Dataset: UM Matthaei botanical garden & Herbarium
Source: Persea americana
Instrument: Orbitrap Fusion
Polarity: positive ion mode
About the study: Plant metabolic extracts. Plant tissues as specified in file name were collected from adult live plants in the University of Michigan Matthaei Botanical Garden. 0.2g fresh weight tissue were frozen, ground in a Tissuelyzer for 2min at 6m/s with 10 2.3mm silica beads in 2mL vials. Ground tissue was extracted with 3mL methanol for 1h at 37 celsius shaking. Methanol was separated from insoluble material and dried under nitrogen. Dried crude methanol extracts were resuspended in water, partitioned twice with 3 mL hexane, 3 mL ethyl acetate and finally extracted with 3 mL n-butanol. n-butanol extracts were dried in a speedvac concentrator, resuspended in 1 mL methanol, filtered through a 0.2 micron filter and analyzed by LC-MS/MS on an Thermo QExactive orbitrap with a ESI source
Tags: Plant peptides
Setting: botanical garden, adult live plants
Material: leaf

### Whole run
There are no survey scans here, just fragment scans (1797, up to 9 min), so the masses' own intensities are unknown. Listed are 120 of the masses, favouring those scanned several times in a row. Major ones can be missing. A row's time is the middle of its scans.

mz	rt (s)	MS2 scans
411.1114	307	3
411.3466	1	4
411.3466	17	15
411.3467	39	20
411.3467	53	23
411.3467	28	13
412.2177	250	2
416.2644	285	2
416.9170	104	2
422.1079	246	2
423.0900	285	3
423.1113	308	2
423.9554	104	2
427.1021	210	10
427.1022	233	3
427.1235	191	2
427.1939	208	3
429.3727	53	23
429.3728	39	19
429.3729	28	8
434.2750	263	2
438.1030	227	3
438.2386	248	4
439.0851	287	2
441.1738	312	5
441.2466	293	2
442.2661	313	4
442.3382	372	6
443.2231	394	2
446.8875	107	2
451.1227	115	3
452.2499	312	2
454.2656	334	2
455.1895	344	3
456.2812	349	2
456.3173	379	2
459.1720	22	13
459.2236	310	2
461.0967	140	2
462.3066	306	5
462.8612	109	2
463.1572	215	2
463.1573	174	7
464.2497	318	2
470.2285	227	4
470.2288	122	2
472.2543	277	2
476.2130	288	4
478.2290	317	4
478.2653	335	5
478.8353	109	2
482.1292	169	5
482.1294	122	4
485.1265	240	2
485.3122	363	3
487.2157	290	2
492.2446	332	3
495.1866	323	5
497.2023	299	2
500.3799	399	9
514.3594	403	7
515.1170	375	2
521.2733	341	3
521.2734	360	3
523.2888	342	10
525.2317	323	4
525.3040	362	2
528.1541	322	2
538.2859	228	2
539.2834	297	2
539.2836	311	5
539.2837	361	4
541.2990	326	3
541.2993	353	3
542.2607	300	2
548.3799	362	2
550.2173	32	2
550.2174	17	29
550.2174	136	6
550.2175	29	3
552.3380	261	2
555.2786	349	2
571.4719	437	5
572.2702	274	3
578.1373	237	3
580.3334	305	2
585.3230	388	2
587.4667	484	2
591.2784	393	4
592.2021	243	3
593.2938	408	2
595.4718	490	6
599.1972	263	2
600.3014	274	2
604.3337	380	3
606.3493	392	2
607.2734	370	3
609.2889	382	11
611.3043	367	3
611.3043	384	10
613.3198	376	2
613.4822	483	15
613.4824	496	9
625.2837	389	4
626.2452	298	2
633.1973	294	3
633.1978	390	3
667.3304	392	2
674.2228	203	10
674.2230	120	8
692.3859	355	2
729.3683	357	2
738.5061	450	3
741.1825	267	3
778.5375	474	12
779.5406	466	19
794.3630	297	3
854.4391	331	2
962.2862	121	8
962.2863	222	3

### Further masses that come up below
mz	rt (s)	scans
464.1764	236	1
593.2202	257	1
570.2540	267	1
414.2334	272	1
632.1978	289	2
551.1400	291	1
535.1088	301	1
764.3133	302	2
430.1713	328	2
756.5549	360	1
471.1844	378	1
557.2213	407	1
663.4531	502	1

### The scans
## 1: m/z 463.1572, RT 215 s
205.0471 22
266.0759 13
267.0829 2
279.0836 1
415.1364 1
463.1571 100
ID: Assigned product ions: 267.0829 C11H16NaO6+, 205.0471 C9H10NaO4+. [M+Na]+ of C21H28O10; best candidate, uncertain: COc1cc(C(O)C(CO)Oc2c(OC)cc(C(O)C(O)CO)cc2OC)ccc1O.
Ranked candidates for C21H28O10 [M+Na]+: COc1cc(C(O)C(CO)Oc2c(OC)cc(C(O)C(O)CO)cc2OC)ccc1O, p=61%; not listed, p=39%

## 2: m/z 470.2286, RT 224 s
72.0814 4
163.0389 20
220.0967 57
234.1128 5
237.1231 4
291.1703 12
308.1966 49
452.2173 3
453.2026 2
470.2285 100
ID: Assigned ions: 308.1966 C16H26N3O3+, 220.0967 C12H14NO3+. Tentatively NCCCN(CCCCNC(=O)C=Cc1ccc(O)c(O)c1)C(=O)C=Cc1ccc(O)c(O)c1 or a related isomer (C25H31N3O6, [M+H]+).

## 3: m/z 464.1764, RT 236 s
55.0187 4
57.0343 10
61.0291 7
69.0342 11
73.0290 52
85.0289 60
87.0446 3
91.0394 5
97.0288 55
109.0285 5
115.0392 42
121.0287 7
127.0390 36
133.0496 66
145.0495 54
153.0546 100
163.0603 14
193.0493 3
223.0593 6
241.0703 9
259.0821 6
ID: Peaks explained: 153.0546 C8H9O3+, 133.0496 C5H9O4+, 85.0289 C4H5O2+. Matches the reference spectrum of Gaultherin. Formula C19H26O12, ion [M+NH4]+, structure COC(=O)c1ccccc1OC1OC(COC2OCC(O)C(O)C2O)C(O)C(O)C1O. A positional isomer or stereoisomer could give the same spectrum.

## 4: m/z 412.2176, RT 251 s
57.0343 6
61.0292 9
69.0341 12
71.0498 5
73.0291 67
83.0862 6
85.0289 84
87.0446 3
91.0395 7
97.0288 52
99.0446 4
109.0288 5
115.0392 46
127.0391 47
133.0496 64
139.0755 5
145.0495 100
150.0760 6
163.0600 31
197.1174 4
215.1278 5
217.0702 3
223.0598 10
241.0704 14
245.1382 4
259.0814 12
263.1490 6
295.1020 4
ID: Fragment formulas: 145.0495 C6H9O4+, 133.0496 C5H9O4+, 85.0289 C4H5O2+, 73.0291 C3H5O2+. 3-Hexenylvicianoside, C17H30O10, [M+NH4]+, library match (level 2). SMILES OC1C(COC2OCC(O)C(O)C2O)OC(OCCC=CCC)C(O)C1O No standard was run, so an isomer is possible.

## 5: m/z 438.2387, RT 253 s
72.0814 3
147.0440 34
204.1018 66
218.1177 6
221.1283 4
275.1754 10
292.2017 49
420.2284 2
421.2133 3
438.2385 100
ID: Fragments: 292.2017 C16H26N3O2+, 204.1018 C12H14NO2+, 147.0440 C9H7O2+. Level 3: C25H31N3O4 | [M+H]+ | Dicoumaroyl Spermidine or isomer | O=C(C=Cc1ccc(O)cc1)NCCCCNCCCNC(=O)C=Cc1ccc(O)cc1

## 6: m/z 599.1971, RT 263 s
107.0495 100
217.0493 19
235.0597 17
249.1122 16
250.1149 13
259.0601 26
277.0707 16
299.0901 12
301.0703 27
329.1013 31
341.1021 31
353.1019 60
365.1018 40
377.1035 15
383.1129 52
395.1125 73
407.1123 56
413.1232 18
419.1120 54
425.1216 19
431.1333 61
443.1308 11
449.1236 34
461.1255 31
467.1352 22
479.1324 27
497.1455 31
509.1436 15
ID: Assigned ions: 431.1333 C22H23O9+, 419.1120 C24H19O7+, 107.0495 C7H7O+. Likely Phloretin + C-Hex, C-Hex, O=C(CCc1ccc(O)cc1)c1c(O)c(C2OC(CO)C(O)C(O)C2O)c(O)c(C2OC(CO)C(O)C(O)C2O)c1O (C27H34O15, [M+H]+).
Ranked candidates for C27H34O15 [M+H]+: Phloretin + C-Hex, C-Hex, O=C(CCc1ccc(O)cc1)c1c(O)c(C2OC(CO)C(O)C(O)C2O)c(O)c(C2OC(CO)C(O)C(O)C2O)c1O, p=75%; O=C(CCc1cc(C2OC(CO)C(O)C(O)C2O)c(O)c(C2OC(CO)C(O)C(O)C2O)c1)c1c(O)cc(O)cc1O, p=4%; not listed, p=21%

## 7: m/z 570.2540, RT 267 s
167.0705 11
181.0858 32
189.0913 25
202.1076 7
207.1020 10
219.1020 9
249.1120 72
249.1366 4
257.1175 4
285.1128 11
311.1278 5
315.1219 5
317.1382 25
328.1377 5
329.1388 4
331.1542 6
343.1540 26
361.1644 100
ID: Fragment formulas: 361.1644 C20H25O6+, 343.1540 C20H23O5+, 249.1120 C14H17O4+, 181.0858 C10H13O3+. Tentatively COc1cc(C2Oc3c(OC)cc(CCCO)cc3C2COC2OC(CO)C(O)C(O)C2O)cc(OC)c1O or a related isomer (C27H36O12, [M+NH4]+).

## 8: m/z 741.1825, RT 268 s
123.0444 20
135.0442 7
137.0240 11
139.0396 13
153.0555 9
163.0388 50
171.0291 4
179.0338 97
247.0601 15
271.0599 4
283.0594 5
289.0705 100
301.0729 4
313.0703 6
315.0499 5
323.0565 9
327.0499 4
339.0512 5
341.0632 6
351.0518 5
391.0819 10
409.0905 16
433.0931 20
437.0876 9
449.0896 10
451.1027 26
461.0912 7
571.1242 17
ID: Assigned ions: 289.0705 C15H13O6+, 179.0338 C9H7O4+, 163.0388 C9H7O3+. Likely cinchonain IIa, O=C1CC(c2ccc(O)c(O)c2)c2c(cc(O)c3c2OC(c2ccc(O)c(O)c2)C(O)C3c2c(O)cc(O)c3c2OC(c2ccc(O)c(O)c2)C(O)C3)O1 (C39H32O15, [M+H]+).
Ranked candidates for C39H32O15 [M+H]+: cinchonain IIa, O=C1CC(c2ccc(O)c(O)c2)c2c(cc(O)c3c2OC(c2ccc(O)c(O)c2)C(O)C3c2c(O)cc(O)c3c2OC(c2ccc(O)c(O)c2)C(O)C3)O1, p=75%; not listed, p=25%

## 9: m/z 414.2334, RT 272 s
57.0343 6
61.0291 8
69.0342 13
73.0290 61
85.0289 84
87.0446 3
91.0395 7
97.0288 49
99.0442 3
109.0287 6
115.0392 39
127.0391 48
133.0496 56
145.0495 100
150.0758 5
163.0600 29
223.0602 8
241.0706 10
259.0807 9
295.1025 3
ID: Assigned ions: 145.0495 C6H9O4+, 85.0289 C4H5O2+, 73.0290 C3H5O2+. Tentatively hexyl 6-O-pentopyranosylhexopyranoside, CCCCCCOC1OC(COC2OCC(O)C(O)C2O)C(O)C(O)C1O or a related isomer (C17H32O10, [M+NH4]+).
Ranked candidates for C17H32O10 [M+NH4]+: hexyl 6-O-pentopyranosylhexopyranoside, CCCCCCOC1OC(COC2OCC(O)C(O)C2O)C(O)C(O)C1O, p=42%; 1-Hexanol arabinosylglucoside, CCCCCCOC1OC(COC2OC(CO)C(O)C2O)C(O)C(O)C1O, p=9%; not listed, p=49%

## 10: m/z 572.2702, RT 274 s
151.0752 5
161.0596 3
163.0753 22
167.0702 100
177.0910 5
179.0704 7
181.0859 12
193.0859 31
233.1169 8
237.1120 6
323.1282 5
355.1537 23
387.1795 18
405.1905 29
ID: Fragments: 405.1905 C22H29O7+, 193.0859 C11H13O3+, 167.0702 C9H11O3+. Tentatively Ssioriside, COc1cc(CC(CO)C(COC2OCC(O)C(O)C2O)Cc2cc(OC)c(O)c(OC)c2)cc(OC)c1O or a related isomer (C27H38O12, [M+NH4]+).

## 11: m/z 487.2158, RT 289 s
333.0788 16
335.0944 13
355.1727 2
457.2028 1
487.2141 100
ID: Assigned product ions: 335.0944 C11H20NaO10+, 333.0788 C11H18NaO10+. Tentatively C=CC(C)(CCC=C(C)CO)OC1OC(COC2OCC(O)C(O)C2O)C(O)C(O)C1O or a related isomer (C21H36O11, [M+Na]+).

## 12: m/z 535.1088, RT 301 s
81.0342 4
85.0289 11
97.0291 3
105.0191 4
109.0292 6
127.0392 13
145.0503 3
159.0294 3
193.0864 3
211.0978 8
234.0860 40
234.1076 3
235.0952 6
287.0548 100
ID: Fragment formulas: 287.0548 C15H11O6+, 127.0392 C6H7O3+. Likely UNII-Y21Y84KXUM, O=C(O)CC(=O)OCC1OC(Oc2c(-c3ccc(O)cc3)oc3cc(O)cc(O)c3c2=O)C(O)C(O)C1O or a close isomer (C24H22O14, [M+H]+).

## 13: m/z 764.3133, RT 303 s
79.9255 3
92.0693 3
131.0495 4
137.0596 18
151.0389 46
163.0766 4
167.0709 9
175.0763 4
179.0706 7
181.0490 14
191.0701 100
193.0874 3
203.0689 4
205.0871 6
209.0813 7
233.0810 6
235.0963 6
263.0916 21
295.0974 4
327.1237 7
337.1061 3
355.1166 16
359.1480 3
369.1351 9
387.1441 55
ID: Fragments: 387.1441 C21H23O7+, 263.0916 C14H15O5+, 191.0701 C11H11O3+, 151.0389 C8H7O3+. Tentatively COc1cc(C2OC(c3cc(OC)c(OC(CO)C(O)c4ccc(OC5OC(CO)C(O)C(O)C5O)c(OC)c4)c(OC)c3)C3COCC23)ccc1O or a related isomer (C37H46O16, [M+NH4]+).

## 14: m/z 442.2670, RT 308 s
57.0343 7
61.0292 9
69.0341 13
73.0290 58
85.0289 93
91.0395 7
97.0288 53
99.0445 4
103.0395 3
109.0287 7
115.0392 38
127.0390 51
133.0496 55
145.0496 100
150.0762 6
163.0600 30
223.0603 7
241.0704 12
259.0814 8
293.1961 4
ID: Assigned ions: 145.0496 C6H9O4+, 133.0496 C5H9O4+, 127.0390 C6H7O3+, 97.0288 C5H5O2+, 85.0289 C4H5O2+, 73.0290 C3H5O2+. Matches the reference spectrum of 2-octoxy-6-[[(2S,3R,4S,5R)-3,4,5-trihydroxyoxan-2-yl]oxymethyl]oxane-3,4,5-triol. Formula C19H36O10, ion [M+NH4]+, structure CCCCCCCCOC1OC(COC2OCC(O)C(O)C2O)C(O)C(O)C1O. A positional isomer or stereoisomer could give the same spectrum.

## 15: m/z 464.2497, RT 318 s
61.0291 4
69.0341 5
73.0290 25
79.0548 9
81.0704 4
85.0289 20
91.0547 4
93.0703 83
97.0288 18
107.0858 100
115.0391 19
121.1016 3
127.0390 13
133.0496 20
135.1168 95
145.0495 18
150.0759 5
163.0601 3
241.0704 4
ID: Assigned ions: 135.1168 C10H15+, 133.0496 C5H9O4+, 107.0858 C8H11+, 93.0703 C7H9+, 85.0289 C4H5O2+, 73.0290 C3H5O2+. C21H34O10, [M+NH4]+: CC1(C)C2CC=C(COC3OC(COC4OCC(O)(CO)C4O)C(O)C(O)C3O)C1C2 or an isomer (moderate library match). Ambiguous: [(1S,5R)-6,6-Dimethylbicyclo[3.1.1]hept-2-en-2-yl]methyl 6-O-alpha-L-arabinopyranosyl-beta-D-glucopyranoside (CC1(C)C2CC=C(COC3OC(COC4OCC(O)C(O)C4O)C(O)C(O)C3O)C1C2) fits too.

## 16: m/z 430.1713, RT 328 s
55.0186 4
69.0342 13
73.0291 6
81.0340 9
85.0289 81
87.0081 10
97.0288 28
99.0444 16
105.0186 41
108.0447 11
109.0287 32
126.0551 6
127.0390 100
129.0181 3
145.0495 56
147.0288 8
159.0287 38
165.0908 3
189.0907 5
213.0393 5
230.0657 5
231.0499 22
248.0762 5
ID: Fragments: 127.0390 C6H7O3+, 85.0289 C4H5O2+. Tentatively C=CCc1ccc(OC2OC(COC(=O)CC(=O)O)C(O)C(O)C2O)c(OC)c1 or a related isomer (C19H24O10, [M+NH4]+).
Ranked candidates for C19H24O10 [M+NH4]+: C=CCc1ccc(OC2OC(COC(=O)CC(=O)O)C(O)C(O)C2O)c(OC)c1, p=26%; not listed, p=74%

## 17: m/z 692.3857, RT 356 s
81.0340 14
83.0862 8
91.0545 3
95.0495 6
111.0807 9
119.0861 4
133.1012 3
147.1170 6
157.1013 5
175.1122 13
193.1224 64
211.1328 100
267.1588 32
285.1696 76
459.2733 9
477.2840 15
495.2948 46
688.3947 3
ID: Assigned ions: 285.1696 C15H25O5+, 211.1328 C12H19O3+, 193.1224 C12H17O2+. Likely the lipid MGDG 24:4;O4 (C33H54O14, [M+NH4]+).

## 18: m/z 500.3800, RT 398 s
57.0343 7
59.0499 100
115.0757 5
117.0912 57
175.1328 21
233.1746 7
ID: Assigned ions: 175.1328 C9H19O3+, 117.0912 C6H13O2+, 59.0499 C3H7O+. Likely PPG (8), CC(O)COC(C)COC(C)COC(C)COC(C)COC(C)COC(C)COC(C)CO (C24H50O9, [M+NH4]+).
Ranked candidates for C24H50O9 [M+NH4]+: PPG (8), CC(O)COC(C)COC(C)COC(C)COC(C)COC(C)COC(C)COC(C)CO, p=72%; CC(O)COC(C)COC(C)COC(C)COCC(C)OCC(C)OCC(C)OCC(C)O, p=6%; not listed, p=22%

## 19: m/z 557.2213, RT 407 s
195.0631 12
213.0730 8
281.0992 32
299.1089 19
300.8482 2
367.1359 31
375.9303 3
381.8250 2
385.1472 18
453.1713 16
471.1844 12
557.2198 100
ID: Assigned product ions: 367.1359 C16H24NaO8+, 281.0992 C12H18NaO6+. Likely CC(O)CC(=O)OC(C)CC(=O)OC(C)CC(=O)OC(C)CC(=O)OC(C)CC(=O)OC(C)CC(=O)O (C24H38O13, [M+Na]+).
Ranked candidates for C24H38O13 [M+Na]+: CC(O)CC(=O)OC(C)CC(=O)OC(C)CC(=O)OC(C)CC(=O)OC(C)CC(=O)OC(C)CC(=O)O, p=79%; not listed, p=21%

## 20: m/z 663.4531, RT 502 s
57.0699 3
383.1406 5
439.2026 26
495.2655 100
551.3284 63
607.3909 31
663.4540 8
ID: The precursor loses C4H8 (butene) to 607.3909. [M+H]+ of Tris(2,4-di-tert-butylphenyl)phosphate (C42H63O4P); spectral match. CC(C)(C)c1ccc(OP(=O)(Oc2ccc(C(C)(C)C)cc2C(C)(C)C)Oc2ccc(C(C)(C)C)cc2C(C)(C)C)c(C(C)(C)C)c1 Isomers are not excluded.

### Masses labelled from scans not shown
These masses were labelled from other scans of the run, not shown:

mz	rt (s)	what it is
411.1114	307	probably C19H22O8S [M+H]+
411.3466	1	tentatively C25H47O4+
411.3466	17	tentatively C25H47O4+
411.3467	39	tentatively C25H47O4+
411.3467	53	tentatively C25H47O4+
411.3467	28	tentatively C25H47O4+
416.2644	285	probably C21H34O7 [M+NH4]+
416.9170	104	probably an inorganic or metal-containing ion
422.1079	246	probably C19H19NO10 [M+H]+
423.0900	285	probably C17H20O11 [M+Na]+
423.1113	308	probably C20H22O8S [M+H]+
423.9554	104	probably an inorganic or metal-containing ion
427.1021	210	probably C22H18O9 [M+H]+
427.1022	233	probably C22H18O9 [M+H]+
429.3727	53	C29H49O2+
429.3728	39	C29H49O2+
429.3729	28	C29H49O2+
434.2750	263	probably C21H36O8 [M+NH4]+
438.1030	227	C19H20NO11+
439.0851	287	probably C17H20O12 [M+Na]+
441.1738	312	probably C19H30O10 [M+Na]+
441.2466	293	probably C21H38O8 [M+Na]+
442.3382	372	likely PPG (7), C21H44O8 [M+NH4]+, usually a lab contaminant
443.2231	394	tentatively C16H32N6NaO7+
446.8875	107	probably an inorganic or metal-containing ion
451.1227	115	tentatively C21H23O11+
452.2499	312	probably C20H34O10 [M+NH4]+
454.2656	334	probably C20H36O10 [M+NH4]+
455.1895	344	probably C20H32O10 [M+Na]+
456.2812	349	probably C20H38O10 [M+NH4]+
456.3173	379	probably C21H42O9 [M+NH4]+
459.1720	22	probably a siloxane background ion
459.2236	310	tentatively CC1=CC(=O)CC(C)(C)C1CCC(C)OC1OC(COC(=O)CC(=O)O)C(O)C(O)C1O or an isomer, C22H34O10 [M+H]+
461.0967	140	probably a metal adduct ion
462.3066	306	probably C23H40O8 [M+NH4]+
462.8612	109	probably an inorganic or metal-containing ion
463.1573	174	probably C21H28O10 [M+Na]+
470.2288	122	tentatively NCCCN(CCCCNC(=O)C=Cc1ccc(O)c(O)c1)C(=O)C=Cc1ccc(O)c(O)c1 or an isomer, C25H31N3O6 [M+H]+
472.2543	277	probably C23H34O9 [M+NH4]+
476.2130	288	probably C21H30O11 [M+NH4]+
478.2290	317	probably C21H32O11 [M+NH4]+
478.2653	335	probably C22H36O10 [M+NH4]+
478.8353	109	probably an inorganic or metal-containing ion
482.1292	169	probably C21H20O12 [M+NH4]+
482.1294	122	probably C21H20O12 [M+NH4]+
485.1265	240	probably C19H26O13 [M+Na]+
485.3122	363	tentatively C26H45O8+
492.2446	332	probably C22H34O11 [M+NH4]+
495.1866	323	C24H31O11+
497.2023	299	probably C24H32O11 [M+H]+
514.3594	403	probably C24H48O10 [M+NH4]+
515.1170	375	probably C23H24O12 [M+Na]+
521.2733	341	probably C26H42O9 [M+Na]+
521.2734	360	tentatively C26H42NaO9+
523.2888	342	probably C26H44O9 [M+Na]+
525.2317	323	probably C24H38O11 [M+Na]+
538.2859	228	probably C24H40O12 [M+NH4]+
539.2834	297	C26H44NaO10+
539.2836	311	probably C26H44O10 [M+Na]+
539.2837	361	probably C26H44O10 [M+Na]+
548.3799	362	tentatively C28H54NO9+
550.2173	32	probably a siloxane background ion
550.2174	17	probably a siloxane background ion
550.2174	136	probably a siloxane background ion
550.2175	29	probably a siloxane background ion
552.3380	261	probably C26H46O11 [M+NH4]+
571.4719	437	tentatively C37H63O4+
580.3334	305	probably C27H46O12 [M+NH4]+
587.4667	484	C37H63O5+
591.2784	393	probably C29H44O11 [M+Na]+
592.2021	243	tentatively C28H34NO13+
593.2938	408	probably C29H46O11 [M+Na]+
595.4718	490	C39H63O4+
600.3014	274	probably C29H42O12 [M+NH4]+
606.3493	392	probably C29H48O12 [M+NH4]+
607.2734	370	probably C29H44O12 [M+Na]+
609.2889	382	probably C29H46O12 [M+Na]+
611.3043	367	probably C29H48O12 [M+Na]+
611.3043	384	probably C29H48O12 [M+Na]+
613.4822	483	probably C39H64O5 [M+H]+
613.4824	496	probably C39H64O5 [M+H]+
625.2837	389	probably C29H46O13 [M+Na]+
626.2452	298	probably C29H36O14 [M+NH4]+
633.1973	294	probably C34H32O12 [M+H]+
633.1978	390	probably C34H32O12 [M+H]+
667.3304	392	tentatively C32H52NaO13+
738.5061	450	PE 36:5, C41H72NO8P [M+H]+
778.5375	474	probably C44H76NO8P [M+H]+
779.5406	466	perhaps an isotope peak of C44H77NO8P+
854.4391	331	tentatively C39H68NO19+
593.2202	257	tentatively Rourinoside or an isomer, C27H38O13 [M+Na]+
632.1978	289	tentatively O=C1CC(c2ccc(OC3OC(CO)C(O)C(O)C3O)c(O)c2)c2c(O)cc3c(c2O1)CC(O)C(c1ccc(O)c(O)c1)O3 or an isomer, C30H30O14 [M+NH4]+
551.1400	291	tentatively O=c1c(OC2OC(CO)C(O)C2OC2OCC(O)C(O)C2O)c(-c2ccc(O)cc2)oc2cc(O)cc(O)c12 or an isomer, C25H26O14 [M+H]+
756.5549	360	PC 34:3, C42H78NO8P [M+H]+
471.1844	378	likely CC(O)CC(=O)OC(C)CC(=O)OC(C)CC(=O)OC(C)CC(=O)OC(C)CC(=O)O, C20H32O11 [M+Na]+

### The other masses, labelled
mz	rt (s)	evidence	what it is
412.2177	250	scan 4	putatively 3-Hexenylvicianoside or an isomer, C17H30O10 [M+NH4]+
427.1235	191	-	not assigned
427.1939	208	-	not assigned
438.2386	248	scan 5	tentatively Dicoumaroyl Spermidine or an isomer, C25H31N3O4 [M+H]+
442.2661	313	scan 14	putatively 2-octoxy-6-[[(2S,3R,4S,5R)-3,4,5-trihydroxyoxan-2-yl]oxymethyl]oxane-3,4,5-triol or an isomer, C19H36O10 [M+NH4]+
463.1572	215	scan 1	tentatively COc1cc(C(O)C(CO)Oc2c(OC)cc(C(O)C(O)CO)cc2OC)ccc1O, C21H28O10 [M+Na]+
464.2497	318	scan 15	tentatively CC1(C)C2CC=C(COC3OC(COC4OCC(O)(CO)C4O)C(O)C(O)C3O)C1C2 or an isomer, C21H34O10 [M+NH4]+
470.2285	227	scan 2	tentatively NCCCN(CCCCNC(=O)C=Cc1ccc(O)c(O)c1)C(=O)C=Cc1ccc(O)c(O)c1 or an isomer, C25H31N3O6 [M+H]+
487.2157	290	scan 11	tentatively C=CC(C)(CCC=C(C)CO)OC1OC(COC2OCC(O)C(O)C2O)C(O)C(O)C1O or an isomer, C21H36O11 [M+Na]+
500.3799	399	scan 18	likely PPG (8), C24H50O9 [M+NH4]+, usually a lab contaminant
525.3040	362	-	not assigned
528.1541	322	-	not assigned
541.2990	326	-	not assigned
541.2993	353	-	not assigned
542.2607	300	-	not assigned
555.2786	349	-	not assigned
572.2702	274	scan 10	tentatively Ssioriside or an isomer, C27H38O12 [M+NH4]+
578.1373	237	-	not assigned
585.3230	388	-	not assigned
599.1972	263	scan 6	likely Phloretin + C-Hex, C-Hex, C27H34O15 [M+H]+
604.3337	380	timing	probably [M+NH4]+ of the molecule that gives 609.2889 (C29H46O12)
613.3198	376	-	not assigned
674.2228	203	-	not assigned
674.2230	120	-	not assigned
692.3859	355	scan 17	likely MGDG 24:4;O4, C33H54O14 [M+NH4]+
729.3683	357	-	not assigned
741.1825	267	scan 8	likely cinchonain IIa, C39H32O15 [M+H]+
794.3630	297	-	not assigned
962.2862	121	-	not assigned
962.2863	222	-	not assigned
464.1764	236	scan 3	putatively Gaultherin or an isomer, C19H26O12 [M+NH4]+
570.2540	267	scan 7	tentatively COc1cc(C2Oc3c(OC)cc(CCCO)cc3C2COC2OC(CO)C(O)C(O)C2O)cc(OC)c1O or an isomer, C27H36O12 [M+NH4]+
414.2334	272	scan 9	tentatively hexyl 6-O-pentopyranosylhexopyranoside or an isomer, C17H32O10 [M+NH4]+
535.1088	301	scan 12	likely UNII-Y21Y84KXUM or an isomer, C24H22O14 [M+H]+
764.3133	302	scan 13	tentatively COc1cc(C2OC(c3cc(OC)c(OC(CO)C(O)c4ccc(OC5OC(CO)C(O)C(O)C5O)c(OC)c4)c(OC)c3)C3COCC23)ccc1O or an isomer, C37H46O16 [M+NH4]+
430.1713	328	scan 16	tentatively C=CCc1ccc(OC2OC(COC(=O)CC(=O)O)C(O)C(O)C2O)c(OC)c1 or an isomer, C19H24O10 [M+NH4]+
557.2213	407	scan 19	likely CC(O)CC(=O)OC(C)CC(=O)OC(C)CC(=O)OC(C)CC(=O)OC(C)CC(=O)OC(C)CC(=O)O, C24H38O13 [M+Na]+, usually a lab contaminant
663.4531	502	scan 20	putatively Tris(2,4-di-tert-butylphenyl)phosphate, C42H63O4P [M+H]+, usually a lab contaminant

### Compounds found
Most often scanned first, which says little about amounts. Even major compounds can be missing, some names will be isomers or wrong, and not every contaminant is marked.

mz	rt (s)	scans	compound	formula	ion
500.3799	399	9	likely PPG (8), usually a lab contaminant	C24H50O9	[M+NH4]+
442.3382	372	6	likely PPG (7), usually a lab contaminant	C21H44O8	[M+NH4]+
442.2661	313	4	putatively 2-octoxy-6-[[(2S,3R,4S,5R)-3,4,5-trihydroxyoxan-2-yl]oxymethyl]oxane-3,4,5-triol or an isomer	C19H36O10	[M+NH4]+
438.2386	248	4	tentatively Dicoumaroyl Spermidine or an isomer	C25H31N3O4	[M+H]+
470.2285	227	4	tentatively NCCCN(CCCCNC(=O)C=Cc1ccc(O)c(O)c1)C(=O)C=Cc1ccc(O)c(O)c1 or an isomer	C25H31N3O6	[M+H]+
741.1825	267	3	likely cinchonain IIa	C39H32O15	[M+H]+
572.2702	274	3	tentatively Ssioriside or an isomer	C27H38O12	[M+NH4]+
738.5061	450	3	PE 36:5	C41H72NO8P	[M+H]+
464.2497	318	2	tentatively CC1(C)C2CC=C(COC3OC(COC4OCC(O)(CO)C4O)C(O)C(O)C3O)C1C2 or an isomer	C21H34O10	[M+NH4]+
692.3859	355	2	likely MGDG 24:4;O4	C33H54O14	[M+NH4]+
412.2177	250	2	putatively 3-Hexenylvicianoside or an isomer	C17H30O10	[M+NH4]+
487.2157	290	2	tentatively C=CC(C)(CCC=C(C)CO)OC1OC(COC2OCC(O)C(O)C2O)C(O)C(O)C1O or an isomer	C21H36O11	[M+Na]+
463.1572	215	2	tentatively COc1cc(C(O)C(CO)Oc2c(OC)cc(C(O)C(O)CO)cc2OC)ccc1O	C21H28O10	[M+Na]+
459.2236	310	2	tentatively CC1=CC(=O)CC(C)(C)C1CCC(C)OC1OC(COC(=O)CC(=O)O)C(O)C(O)C1O or an isomer	C22H34O10	[M+H]+
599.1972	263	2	likely Phloretin + C-Hex, C-Hex	C27H34O15	[M+H]+
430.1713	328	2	tentatively C=CCc1ccc(OC2OC(COC(=O)CC(=O)O)C(O)C(O)C2O)c(OC)c1 or an isomer	C19H24O10	[M+NH4]+
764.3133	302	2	tentatively COc1cc(C2OC(c3cc(OC)c(OC(CO)C(O)c4ccc(OC5OC(CO)C(O)C(O)C5O)c(OC)c4)c(OC)c3)C3COCC23)ccc1O or an isomer	C37H46O16	[M+NH4]+
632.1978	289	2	tentatively O=C1CC(c2ccc(OC3OC(CO)C(O)C(O)C3O)c(O)c2)c2c(O)cc3c(c2O1)CC(O)C(c1ccc(O)c(O)c1)O3 or an isomer	C30H30O14	[M+NH4]+
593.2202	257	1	tentatively Rourinoside or an isomer	C27H38O13	[M+Na]+
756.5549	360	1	PC 34:3	C42H78NO8P	[M+H]+
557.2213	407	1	likely CC(O)CC(=O)OC(C)CC(=O)OC(C)CC(=O)OC(C)CC(=O)OC(C)CC(=O)OC(C)CC(=O)O, usually a lab contaminant	C24H38O13	[M+Na]+
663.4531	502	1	putatively Tris(2,4-di-tert-butylphenyl)phosphate, usually a lab contaminant	C42H63O4P	[M+H]+
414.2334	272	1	tentatively hexyl 6-O-pentopyranosylhexopyranoside or an isomer	C17H32O10	[M+NH4]+
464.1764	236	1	putatively Gaultherin or an isomer	C19H26O12	[M+NH4]+
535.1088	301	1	likely UNII-Y21Y84KXUM or an isomer	C24H22O14	[M+H]+
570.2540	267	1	tentatively COc1cc(C2Oc3c(OC)cc(CCCO)cc3C2COC2OC(CO)C(O)C(O)C2O)cc(OC)c1O or an isomer	C27H36O12	[M+NH4]+
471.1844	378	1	likely CC(O)CC(=O)OC(C)CC(=O)OC(C)CC(=O)OC(C)CC(=O)OC(C)CC(=O)O	C20H32O11	[M+Na]+
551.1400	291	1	tentatively O=c1c(OC2OC(CO)C(O)C2OC2OCC(O)C(O)C2O)c(-c2ccc(O)cc2)oc2cc(O)cc(O)c12 or an isomer	C25H26O14	[M+H]+